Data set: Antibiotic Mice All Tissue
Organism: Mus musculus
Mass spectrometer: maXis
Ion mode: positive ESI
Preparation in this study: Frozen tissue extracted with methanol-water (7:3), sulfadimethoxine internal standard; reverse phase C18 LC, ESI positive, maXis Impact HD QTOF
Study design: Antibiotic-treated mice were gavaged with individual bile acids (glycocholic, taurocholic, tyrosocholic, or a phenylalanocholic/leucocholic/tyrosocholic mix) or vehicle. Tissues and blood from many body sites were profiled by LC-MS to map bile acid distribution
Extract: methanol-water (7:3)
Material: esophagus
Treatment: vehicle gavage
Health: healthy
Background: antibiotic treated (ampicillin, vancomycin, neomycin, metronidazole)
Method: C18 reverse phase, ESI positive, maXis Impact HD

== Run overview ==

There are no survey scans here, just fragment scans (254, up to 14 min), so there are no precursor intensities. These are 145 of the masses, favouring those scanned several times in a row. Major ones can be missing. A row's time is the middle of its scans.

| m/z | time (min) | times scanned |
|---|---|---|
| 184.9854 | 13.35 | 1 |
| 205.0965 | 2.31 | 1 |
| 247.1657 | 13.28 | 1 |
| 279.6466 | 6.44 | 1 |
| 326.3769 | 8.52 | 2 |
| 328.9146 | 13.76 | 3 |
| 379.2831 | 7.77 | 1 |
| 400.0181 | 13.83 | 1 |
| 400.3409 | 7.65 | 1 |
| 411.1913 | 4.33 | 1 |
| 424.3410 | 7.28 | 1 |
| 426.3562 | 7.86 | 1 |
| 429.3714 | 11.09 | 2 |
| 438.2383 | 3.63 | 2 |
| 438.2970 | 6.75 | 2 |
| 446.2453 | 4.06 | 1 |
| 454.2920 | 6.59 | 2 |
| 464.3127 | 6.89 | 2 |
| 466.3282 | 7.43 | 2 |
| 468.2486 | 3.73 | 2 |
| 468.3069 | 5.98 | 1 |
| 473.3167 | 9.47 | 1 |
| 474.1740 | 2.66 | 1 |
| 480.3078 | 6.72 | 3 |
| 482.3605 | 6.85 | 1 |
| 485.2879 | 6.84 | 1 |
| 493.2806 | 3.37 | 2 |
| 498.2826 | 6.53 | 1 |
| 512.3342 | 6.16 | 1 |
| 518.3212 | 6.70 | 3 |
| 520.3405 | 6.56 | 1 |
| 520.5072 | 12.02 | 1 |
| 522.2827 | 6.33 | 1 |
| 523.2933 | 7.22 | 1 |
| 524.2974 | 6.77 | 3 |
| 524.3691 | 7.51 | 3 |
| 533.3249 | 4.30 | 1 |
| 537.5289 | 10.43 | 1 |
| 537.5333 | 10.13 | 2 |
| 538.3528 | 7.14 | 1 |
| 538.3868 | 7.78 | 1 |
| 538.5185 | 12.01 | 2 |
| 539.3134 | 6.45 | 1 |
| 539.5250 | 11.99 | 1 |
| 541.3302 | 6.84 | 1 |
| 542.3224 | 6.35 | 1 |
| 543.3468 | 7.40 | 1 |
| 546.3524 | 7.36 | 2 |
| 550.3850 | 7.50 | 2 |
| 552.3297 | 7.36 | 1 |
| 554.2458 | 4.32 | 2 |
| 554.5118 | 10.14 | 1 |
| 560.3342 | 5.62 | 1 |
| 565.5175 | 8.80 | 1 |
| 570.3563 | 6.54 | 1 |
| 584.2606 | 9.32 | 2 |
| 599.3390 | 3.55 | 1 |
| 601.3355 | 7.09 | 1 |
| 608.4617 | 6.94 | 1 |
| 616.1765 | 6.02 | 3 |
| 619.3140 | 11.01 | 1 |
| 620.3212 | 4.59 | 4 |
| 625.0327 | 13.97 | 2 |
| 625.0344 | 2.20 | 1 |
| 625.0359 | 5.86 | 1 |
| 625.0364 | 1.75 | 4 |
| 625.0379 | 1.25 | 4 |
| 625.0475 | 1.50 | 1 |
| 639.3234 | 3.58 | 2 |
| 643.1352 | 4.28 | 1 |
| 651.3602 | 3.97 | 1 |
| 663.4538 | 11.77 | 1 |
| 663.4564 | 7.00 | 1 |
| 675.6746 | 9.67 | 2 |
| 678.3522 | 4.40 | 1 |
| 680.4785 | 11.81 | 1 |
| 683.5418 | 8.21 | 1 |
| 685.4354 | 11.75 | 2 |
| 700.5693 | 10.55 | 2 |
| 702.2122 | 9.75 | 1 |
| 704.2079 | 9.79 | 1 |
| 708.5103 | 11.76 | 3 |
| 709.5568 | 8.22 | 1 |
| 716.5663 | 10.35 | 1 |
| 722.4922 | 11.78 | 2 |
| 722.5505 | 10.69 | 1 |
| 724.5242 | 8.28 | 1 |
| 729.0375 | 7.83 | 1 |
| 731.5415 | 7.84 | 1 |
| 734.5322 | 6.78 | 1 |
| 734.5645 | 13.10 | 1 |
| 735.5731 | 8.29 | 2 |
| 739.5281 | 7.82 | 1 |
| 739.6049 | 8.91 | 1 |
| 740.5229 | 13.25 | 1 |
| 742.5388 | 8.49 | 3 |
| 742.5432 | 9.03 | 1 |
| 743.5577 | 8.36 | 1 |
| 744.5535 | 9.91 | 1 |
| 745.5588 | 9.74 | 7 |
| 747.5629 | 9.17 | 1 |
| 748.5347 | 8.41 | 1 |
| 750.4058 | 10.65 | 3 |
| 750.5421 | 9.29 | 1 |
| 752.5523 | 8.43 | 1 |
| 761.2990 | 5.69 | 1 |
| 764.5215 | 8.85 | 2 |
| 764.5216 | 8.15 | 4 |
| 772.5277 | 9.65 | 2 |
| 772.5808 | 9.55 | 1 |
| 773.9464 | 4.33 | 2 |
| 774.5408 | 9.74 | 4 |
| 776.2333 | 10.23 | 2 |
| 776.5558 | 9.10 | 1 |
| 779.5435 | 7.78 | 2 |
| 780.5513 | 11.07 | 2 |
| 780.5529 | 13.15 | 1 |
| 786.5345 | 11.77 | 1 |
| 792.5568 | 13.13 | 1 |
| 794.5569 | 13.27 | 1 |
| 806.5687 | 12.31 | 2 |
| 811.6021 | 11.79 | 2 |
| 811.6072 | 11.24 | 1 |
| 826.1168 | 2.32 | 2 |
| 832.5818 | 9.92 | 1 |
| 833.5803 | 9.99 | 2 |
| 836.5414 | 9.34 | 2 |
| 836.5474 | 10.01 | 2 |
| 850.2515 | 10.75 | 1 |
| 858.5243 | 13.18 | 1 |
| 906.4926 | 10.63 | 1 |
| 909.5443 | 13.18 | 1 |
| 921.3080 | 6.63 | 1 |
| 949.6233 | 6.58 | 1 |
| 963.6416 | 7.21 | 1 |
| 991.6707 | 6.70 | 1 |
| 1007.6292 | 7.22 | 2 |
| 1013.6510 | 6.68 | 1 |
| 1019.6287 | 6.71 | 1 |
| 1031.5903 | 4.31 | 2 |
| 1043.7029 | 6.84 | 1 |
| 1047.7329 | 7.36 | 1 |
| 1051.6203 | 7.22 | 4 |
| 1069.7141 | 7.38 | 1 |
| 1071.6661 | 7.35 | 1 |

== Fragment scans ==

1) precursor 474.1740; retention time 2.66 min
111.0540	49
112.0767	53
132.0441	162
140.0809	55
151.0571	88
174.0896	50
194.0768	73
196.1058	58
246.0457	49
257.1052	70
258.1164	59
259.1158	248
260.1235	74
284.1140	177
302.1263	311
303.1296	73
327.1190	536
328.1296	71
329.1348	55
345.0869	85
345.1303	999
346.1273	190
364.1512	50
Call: Likely Folinic acid, Nc1nc(=O)c2c([nH]1)NCC(CNc1ccc(C(=O)NC(CCC(=O)O)C(=O)O)cc1)N2C=O (C20H23N7O7, [M+H]+). Class: Carboxylic acids and derivatives.
Ranked candidates for C20H23N7O7 [M+H]+: 0.72 Folinic acid, Nc1nc(=O)c2c([nH]1)NCC(CNc1ccc(C(=O)NC(CCC(=O)O)C(=O)O)cc1)N2C=O | 0.05 CN1C(=O)c2nc(N)nc(=O)n2CC1CNc1ccc(C(=O)NC(CCC(=O)O)C(=O)O)cc1 | 0.03 10-Formyltetrahydrofolate, Nc1nc2c(c(=O)[nH]1)NC(CN(C=O)c1ccc(C(=O)NC(CCC(=O)O)C(=O)O)cc1)CN2 | 0.20 other
Peak assignments: 364.1512: C18H18N7O2+ | 345.1303: C15H17N6O4+ | 329.1348: C15H17N6O3+ (piece *C(=O)c1ccc(NCC2CNc3[nH]c(N)nc(=O)c3N2C=O)cc1) | 328.1296: C18H14N7+ | 327.1190: C15H15N6O3+ (piece *C(=O)c1ccc(NCC2CNc3[nH]c(N)nc(=O)c3N2C=O)cc1) | 284.1140: C14H14N5O2+ | 259.1158: C12H19O6+ | 246.0457: C6H8N5O6+ | 140.0809: C6H10N3O+ | 132.0441: C8H6NO+ | 111.0540: C5H7N2O+

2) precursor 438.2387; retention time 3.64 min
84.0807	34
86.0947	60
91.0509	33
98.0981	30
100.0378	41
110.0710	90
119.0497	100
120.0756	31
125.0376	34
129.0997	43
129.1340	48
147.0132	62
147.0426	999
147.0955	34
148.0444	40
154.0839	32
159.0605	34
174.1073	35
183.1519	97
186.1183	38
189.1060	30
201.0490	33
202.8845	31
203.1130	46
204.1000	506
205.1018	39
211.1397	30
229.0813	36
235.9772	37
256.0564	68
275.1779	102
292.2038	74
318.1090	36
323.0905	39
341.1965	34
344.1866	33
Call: Likely Dicoumaroyl Spermidine, O=C(C=Cc1ccc(O)cc1)NCCCCNCCCNC(=O)C=Cc1ccc(O)cc1 (C25H31N3O4, [M+H]+).
Ranked candidates for C25H31N3O4 [M+H]+: 0.81 Dicoumaroyl Spermidine, O=C(C=Cc1ccc(O)cc1)NCCCCNCCCNC(=O)C=Cc1ccc(O)cc1 | 0.19 other
Peak assignments: 292.2038: C21H26N+ | 275.1779: C21H23+ | 119.0497: C8H7O+ (piece *C=Cc1ccc(O)cc1) | 110.0710: C5H8N3+

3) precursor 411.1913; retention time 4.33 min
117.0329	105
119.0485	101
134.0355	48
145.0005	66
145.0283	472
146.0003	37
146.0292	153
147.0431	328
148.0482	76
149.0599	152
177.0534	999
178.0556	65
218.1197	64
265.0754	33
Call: Likely COc1cc(C=CC(=O)NCCCCNC(=O)C=Cc2ccc(O)cc2)ccc1O (C23H26N2O5, [M+H]+).
Ranked candidates for C23H26N2O5 [M+H]+: 0.70 COc1cc(C=CC(=O)NCCCCNC(=O)C=Cc2ccc(O)cc2)ccc1O | 0.04 Coumaroyl feruloylputrescine, COc1cc(C=CC(=O)N(CCCCN)C(=O)C=Cc2ccc(O)cc2)ccc1O | 0.26 other
Peak assignments: 177.0534: C10H9O3+ feruloyl acylium | 149.0599: C9H9O2+ | 147.0431: C9H7O2+ coumaroyl acylium | 145.0283: C9H5O2+ | 119.0485: C8H7O+ (piece *C=Cc1ccc(O)cc1) | 117.0329: C8H5O+

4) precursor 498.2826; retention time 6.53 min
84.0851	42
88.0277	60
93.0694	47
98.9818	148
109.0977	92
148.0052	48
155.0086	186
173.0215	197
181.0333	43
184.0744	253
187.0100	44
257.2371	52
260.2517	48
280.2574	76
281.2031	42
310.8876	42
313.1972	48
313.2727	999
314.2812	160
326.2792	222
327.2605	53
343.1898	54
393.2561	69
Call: Tentatively the lipid LPS 16:0 (C22H44NO9P, [M+H]+). A better scan would help confirm this.
Peak assignments: 313.2727: C19H37O3+ | 93.0694: C7H9+

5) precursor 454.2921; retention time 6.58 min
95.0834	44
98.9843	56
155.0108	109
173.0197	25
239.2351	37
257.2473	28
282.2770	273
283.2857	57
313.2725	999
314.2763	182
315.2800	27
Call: lysophosphatidylethanolamine; LPE 16:0; C21H44NO7P; [M+H]+. The spectrum gives chain length, not branching or attachment site.
Peak assignments: 313.2725: C19H37O3+ | 282.2770: C18H36NO+ | 155.0108: C3H8O5P+ | 98.9843: H4O4P+

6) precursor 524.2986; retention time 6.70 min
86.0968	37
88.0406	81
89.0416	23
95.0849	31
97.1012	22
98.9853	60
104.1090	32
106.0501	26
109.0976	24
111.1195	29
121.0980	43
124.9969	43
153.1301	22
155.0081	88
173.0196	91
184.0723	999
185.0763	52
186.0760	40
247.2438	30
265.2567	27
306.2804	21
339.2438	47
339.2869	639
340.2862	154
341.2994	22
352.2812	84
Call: [M+H]+ of LPS 18:1, C24H46NO9P.
Peak assignments: 339.2869: C21H39O3+ | 173.0196: C3H10O6P+

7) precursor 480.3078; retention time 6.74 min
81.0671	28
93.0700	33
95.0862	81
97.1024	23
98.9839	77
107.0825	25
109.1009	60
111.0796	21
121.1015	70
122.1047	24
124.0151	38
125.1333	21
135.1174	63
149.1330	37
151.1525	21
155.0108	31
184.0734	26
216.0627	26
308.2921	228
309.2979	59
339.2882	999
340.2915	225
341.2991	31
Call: Level 3: LPE 18:1 | C23H46NO7P | [M+H]+.
Peak assignments: 339.2882: C21H39O3+ | 121.1015: C9H13+ | 109.1009: C8H13+ | 98.9839: H4O4P+

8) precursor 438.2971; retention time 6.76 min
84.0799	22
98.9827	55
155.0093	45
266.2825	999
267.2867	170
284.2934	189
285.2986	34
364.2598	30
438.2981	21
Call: LPE O-16:1, C21H44NO6P, [M+H]+ (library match).
Peak assignments: 438.2981: precursor | 364.2598: C18H39NO4P+ loss of C3H6O2 | 284.2934: C18H38NO+ | 266.2825: C18H36N+ | 155.0093: C3H8O5P+ | 84.0799: C5H10N+

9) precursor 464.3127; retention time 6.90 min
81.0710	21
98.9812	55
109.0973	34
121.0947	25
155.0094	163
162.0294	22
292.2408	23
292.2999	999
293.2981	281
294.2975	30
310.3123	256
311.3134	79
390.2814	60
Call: Probably LPE O-18:2, C23H46NO6P, as [M+H]+. A better scan would help confirm this.
Peak assignments: 292.2999: C20H38N+ | 155.0094: C3H8O5P+

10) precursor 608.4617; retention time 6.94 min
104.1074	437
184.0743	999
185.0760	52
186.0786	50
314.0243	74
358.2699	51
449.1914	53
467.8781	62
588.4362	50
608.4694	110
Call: Probably LPC 24:0, C32H66NO7P, as [M+H]+.
Peak assignments: 608.4694: precursor | 104.1074: C5H14NO+

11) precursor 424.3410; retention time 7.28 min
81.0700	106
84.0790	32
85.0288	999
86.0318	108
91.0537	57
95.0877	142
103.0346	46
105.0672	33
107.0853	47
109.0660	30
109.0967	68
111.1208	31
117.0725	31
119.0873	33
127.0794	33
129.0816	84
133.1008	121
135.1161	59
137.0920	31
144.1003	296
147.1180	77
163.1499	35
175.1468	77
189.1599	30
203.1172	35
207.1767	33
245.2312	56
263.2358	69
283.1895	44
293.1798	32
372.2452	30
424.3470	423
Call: [M]+ of CAR 18:2, C25H46NO4.
Peak assignments: 283.1895: C16H27O4+ | 263.2358: C18H31O+ | 175.1468: C13H19+ | 135.1161: C10H15+ | 133.1008: C10H13+ | 107.0853: C8H11+ | 91.0537: C7H7+ | 85.0288: C4H5O2+ | 81.0700: C6H9+

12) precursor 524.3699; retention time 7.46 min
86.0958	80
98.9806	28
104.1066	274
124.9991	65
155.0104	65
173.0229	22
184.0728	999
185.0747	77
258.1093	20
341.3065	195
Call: [M+H]+ of LPC 18:0, C26H54NO7P (rule-based lipid annotation). Branching and the place of the chain on the backbone are not determined.
Peak assignments: 341.3065: C24H39N+• | 155.0104: C3H8O5P+ | 124.9991: C2H6O4P+ | 104.1066: C5H14NO+ | 86.0958: C5H12N+

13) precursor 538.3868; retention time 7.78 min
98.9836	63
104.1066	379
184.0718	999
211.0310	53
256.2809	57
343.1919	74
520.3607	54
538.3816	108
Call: Level 3: LPC 19:0 | C27H56NO7P | [M+H]+. Branching and the place of the chain on the backbone are not determined.
Peak assignments: 538.3816: precursor | 104.1066: C5H14NO+ | 98.9836: H4O4P+

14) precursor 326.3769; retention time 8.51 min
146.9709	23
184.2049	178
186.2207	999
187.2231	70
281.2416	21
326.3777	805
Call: [M]+ of C22H48N: Didecyl-dimethylammonium, CCCCCCCCCC[N+](C)(C)CCCCCCCCCC, or an isomer much like it.
Ranked candidates for C22H48N [M]+: 0.48 Didecyl-dimethylammonium, CCCCCCCCCC[N+](C)(C)CCCCCCCCCC | 0.52 other
Peak assignments: 326.3777: precursor | 186.2207: C12H28N+ | 184.2049: C12H26N+

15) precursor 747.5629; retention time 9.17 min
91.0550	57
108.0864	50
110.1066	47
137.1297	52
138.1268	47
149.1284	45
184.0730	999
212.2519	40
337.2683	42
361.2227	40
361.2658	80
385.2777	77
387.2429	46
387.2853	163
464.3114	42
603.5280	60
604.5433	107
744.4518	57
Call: Probably PC 32:2, C40H76NO8P, as [M+NH4]+.
Peak assignments: 464.3114: C23H47NO6P+ | 387.2853: C20H39N2O5+ | 337.2683: C16H37N2O5+ | 149.1284: C6H17N2O2+ | 138.1268: C9H16N+

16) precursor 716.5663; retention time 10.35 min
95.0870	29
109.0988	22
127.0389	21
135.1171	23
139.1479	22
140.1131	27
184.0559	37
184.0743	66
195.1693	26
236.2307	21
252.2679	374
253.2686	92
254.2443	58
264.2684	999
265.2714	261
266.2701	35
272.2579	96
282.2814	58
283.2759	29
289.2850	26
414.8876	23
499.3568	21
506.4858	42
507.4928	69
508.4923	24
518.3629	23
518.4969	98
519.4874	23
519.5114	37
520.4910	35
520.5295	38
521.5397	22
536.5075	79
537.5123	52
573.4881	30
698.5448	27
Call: Tentatively the lipid HexCer 34:1;O3 (C40H77NO9, [M+H]+).
Peak assignments: 272.2579: C16H34NO2+ | 264.2684: C18H34N+ | 252.2679: C17H34N+

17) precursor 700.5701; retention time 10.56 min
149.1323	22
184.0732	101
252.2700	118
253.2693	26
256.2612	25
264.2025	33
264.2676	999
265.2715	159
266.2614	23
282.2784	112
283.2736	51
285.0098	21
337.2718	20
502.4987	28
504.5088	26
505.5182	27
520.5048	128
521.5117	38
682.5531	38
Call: Level 3: HexCer 18:1;O2/16:0 | C40H77NO8 | [M+H]+.
Peak assignments: 282.2784: C18H36NO+ | 264.2676: C18H34N+

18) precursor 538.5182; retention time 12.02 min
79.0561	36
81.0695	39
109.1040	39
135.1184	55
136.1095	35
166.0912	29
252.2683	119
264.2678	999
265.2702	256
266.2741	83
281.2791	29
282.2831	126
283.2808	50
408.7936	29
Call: C34H67NO3, seen as [M+H]+: Cer 18:1;O2/16:0.
Peak assignments: 264.2678: C18H34N+ | 252.2683: C17H34N+

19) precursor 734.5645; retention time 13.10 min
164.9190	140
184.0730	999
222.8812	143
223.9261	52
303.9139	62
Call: phosphatidylcholine; PC 32:0; C40H80NO8P; [M+H]+.

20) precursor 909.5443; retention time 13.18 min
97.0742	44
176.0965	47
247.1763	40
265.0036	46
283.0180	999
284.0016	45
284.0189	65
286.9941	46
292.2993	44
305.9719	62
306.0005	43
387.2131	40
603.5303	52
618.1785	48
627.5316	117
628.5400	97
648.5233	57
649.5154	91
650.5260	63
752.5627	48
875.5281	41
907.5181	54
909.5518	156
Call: Tentatively the lipid PI 38:4 (C47H83O13P, [M+Na]+).
Peak assignments: 909.5518: precursor | 283.0180: C6H13NaO9P+

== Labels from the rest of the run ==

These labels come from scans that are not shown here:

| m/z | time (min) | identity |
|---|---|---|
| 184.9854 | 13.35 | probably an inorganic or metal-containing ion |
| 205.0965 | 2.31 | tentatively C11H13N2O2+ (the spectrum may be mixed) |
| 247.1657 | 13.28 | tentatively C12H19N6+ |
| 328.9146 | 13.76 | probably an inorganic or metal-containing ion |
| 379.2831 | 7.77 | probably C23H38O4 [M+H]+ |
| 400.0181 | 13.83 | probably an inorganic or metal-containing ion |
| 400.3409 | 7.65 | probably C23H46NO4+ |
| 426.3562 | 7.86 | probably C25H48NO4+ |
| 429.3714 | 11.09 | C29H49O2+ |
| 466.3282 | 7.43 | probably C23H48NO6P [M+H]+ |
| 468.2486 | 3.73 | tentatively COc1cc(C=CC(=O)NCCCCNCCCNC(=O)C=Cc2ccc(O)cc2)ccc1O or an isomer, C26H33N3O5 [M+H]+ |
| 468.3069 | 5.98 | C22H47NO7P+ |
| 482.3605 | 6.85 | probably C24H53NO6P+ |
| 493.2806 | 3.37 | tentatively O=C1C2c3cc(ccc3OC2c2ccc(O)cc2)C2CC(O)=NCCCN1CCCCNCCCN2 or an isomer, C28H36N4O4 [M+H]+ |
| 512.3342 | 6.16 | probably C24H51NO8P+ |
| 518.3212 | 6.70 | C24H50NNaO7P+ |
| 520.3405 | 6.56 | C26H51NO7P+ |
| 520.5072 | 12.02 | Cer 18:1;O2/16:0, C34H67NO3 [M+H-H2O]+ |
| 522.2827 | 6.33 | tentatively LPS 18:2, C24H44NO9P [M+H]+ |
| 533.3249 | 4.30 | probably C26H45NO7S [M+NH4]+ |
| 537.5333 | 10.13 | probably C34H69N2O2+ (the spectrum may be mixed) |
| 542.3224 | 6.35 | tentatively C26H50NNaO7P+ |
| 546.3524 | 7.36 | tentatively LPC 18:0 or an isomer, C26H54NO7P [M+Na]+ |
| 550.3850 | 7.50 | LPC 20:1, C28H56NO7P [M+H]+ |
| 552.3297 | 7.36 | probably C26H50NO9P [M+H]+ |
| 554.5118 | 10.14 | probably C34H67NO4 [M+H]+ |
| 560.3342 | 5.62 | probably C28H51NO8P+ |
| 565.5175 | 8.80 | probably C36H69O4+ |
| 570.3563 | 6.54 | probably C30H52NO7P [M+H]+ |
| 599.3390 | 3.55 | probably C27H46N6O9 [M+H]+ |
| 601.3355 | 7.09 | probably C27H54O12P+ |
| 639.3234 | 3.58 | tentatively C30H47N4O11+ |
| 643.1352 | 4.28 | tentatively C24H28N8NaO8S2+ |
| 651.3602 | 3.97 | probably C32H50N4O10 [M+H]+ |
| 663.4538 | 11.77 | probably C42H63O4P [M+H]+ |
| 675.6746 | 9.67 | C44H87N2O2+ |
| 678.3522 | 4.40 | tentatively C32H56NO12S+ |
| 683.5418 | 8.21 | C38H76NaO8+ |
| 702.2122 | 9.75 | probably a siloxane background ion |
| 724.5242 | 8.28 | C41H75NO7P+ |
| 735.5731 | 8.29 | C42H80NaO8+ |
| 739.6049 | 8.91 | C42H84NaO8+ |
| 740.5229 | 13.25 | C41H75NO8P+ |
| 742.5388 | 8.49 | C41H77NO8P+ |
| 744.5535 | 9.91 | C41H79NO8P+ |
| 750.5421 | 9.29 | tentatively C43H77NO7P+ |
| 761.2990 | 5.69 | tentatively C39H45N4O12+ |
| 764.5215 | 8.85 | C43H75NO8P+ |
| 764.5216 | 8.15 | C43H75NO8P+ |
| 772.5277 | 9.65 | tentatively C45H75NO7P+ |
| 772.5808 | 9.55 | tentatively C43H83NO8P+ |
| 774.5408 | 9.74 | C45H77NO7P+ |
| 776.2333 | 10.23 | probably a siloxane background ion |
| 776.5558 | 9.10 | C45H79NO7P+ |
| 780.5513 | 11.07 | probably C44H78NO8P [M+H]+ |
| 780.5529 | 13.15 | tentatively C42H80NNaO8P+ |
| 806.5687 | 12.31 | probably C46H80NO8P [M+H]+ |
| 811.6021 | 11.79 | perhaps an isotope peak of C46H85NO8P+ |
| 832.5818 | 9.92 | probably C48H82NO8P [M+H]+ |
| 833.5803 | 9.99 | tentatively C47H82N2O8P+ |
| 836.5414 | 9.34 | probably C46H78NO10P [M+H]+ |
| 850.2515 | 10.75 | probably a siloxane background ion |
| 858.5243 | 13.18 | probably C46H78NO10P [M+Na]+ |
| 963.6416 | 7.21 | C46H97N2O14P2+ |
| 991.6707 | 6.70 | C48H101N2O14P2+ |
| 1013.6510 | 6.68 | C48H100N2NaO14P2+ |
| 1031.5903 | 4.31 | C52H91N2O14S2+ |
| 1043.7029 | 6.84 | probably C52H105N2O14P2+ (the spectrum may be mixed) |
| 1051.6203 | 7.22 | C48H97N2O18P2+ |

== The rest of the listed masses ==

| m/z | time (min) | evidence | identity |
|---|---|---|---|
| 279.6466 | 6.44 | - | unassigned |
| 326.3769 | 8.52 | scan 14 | Didecyl-dimethylammonium or an isomer, C22H48N [M]+, usually a lab contaminant |
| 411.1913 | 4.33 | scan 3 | likely COc1cc(C=CC(=O)NCCCCNC(=O)C=Cc2ccc(O)cc2)ccc1O, C23H26N2O5 [M+H]+ |
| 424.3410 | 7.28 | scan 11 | CAR 18:2, C25H46NO4 [M]+ |
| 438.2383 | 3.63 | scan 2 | likely Dicoumaroyl Spermidine, C25H31N3O4 [M+H]+ |
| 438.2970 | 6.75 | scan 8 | putatively LPE O-16:1, C21H44NO6P [M+H]+ |
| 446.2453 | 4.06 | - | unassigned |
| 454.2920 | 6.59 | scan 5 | LPE 16:0, C21H44NO7P [M+H]+ |
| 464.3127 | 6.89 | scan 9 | likely LPE O-18:2, C23H46NO6P [M+H]+ |
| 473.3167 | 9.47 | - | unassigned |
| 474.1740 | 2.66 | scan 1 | likely Folinic acid, C20H23N7O7 [M+H]+ |
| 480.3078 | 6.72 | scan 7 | LPE 18:1, C23H46NO7P [M+H]+ |
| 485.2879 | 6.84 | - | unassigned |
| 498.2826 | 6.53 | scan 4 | tentatively LPS 16:0, C22H44NO9P [M+H]+ |
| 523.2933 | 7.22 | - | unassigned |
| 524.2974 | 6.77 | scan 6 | LPS 18:1, C24H46NO9P [M+H]+ |
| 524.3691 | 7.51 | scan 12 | LPC 18:0, C26H54NO7P [M+H]+ |
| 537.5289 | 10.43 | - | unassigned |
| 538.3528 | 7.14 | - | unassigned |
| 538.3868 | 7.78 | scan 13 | LPC 19:0, C27H56NO7P [M+H]+ |
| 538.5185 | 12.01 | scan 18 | putatively Cer 18:1;O2/16:0, C34H67NO3 [M+H]+ |
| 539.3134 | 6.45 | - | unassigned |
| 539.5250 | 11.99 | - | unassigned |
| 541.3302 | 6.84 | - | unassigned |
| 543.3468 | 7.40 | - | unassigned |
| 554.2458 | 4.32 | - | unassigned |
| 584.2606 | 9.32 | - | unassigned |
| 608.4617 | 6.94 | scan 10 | likely LPC 24:0, C32H66NO7P [M+H]+ |
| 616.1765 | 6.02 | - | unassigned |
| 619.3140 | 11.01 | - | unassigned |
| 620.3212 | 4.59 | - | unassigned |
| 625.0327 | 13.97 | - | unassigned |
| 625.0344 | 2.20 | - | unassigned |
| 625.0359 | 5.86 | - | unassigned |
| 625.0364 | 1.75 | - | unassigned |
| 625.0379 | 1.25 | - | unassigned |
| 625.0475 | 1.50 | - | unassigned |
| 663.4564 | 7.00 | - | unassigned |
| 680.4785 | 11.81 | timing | probably [M+NH4]+ of the molecule that gives 663.4538 (C42H63O4P) |
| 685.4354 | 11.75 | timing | probably [M+Na]+ of the molecule that gives 663.4538 (C42H63O4P) |
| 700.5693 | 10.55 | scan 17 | HexCer 18:1;O2/16:0, C40H77NO8 [M+H]+ |
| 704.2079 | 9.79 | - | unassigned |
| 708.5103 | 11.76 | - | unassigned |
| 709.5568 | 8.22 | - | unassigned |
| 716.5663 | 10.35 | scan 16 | tentatively HexCer 34:1;O3, C40H77NO9 [M+H]+ |
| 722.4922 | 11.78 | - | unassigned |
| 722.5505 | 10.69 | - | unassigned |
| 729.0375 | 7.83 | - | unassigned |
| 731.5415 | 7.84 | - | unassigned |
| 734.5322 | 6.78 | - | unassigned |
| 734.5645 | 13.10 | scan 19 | PC 32:0, C40H80NO8P [M+H]+ |
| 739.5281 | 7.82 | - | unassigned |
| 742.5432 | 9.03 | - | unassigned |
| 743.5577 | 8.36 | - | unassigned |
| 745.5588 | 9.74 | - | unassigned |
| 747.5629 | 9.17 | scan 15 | likely PC 32:2, C40H76NO8P [M+NH4]+ |
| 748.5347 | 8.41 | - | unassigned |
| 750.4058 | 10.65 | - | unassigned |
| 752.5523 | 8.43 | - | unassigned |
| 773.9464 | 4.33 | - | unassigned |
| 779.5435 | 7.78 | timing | probably [2M+Na]+ of the molecule that gives 379.2831 (C23H38O4) |
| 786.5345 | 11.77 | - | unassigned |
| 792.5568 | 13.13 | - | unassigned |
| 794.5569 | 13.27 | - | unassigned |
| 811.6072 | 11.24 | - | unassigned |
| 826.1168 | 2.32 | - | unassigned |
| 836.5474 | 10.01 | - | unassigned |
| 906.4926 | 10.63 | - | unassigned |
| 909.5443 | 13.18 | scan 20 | tentatively PI 38:4, C47H83O13P [M+Na]+ |
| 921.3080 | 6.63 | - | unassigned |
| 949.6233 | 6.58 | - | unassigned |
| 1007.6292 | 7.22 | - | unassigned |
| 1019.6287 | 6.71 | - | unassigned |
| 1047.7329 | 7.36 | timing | probably [2M+H]+ of the molecule that gives 546.3524 (tentatively LPC 18:0 or an isomer) |
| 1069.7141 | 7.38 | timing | probably [2M+Na]+ of the molecule that gives 546.3524 (tentatively LPC 18:0 or an isomer) |
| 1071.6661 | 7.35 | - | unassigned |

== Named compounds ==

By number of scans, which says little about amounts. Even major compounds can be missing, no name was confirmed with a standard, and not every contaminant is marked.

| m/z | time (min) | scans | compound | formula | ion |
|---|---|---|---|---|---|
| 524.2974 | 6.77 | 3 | LPS 18:1 | C24H46NO9P | [M+H]+ |
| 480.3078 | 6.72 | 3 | LPE 18:1 | C23H46NO7P | [M+H]+ |
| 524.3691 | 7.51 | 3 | LPC 18:0 | C26H54NO7P | [M+H]+ |
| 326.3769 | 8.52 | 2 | Didecyl-dimethylammonium or an isomer, usually a lab contaminant | C22H48N | [M]+ |
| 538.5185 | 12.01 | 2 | putatively Cer 18:1;O2/16:0 | C34H67NO3 | [M+H]+ |
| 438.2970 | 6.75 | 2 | putatively LPE O-16:1 | C21H44NO6P | [M+H]+ |
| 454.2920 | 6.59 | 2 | LPE 16:0 | C21H44NO7P | [M+H]+ |
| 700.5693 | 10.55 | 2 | HexCer 18:1;O2/16:0 | C40H77NO8 | [M+H]+ |
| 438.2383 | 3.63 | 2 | likely Dicoumaroyl Spermidine | C25H31N3O4 | [M+H]+ |
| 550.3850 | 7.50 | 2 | LPC 20:1 | C28H56NO7P | [M+H]+ |
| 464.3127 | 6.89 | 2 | likely LPE O-18:2 | C23H46NO6P | [M+H]+ |
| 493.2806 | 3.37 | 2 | tentatively O=C1C2c3cc(ccc3OC2c2ccc(O)cc2)C2CC(O)=NCCCN1CCCCNCCCN2 or an isomer | C28H36N4O4 | [M+H]+ |
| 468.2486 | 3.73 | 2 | tentatively COc1cc(C=CC(=O)NCCCCNCCCNC(=O)C=Cc2ccc(O)cc2)ccc1O or an isomer | C26H33N3O5 | [M+H]+ |
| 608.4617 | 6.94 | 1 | likely LPC 24:0 | C32H66NO7P | [M+H]+ |
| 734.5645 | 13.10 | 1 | PC 32:0 | C40H80NO8P | [M+H]+ |
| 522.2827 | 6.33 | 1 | tentatively LPS 18:2 | C24H44NO9P | [M+H]+ |
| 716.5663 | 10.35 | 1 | tentatively HexCer 34:1;O3 | C40H77NO9 | [M+H]+ |
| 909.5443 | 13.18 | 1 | tentatively PI 38:4 | C47H83O13P | [M+Na]+ |
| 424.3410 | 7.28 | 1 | CAR 18:2 | C25H46NO4 | [M]+ |
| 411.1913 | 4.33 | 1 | likely COc1cc(C=CC(=O)NCCCCNC(=O)C=Cc2ccc(O)cc2)ccc1O | C23H26N2O5 | [M+H]+ |
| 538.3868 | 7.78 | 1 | LPC 19:0 | C27H56NO7P | [M+H]+ |
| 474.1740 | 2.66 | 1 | likely Folinic acid | C20H23N7O7 | [M+H]+ |
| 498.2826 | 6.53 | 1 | tentatively LPS 16:0 | C22H44NO9P | [M+H]+ |
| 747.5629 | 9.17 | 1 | likely PC 32:2 | C40H76NO8P | [M+NH4]+ |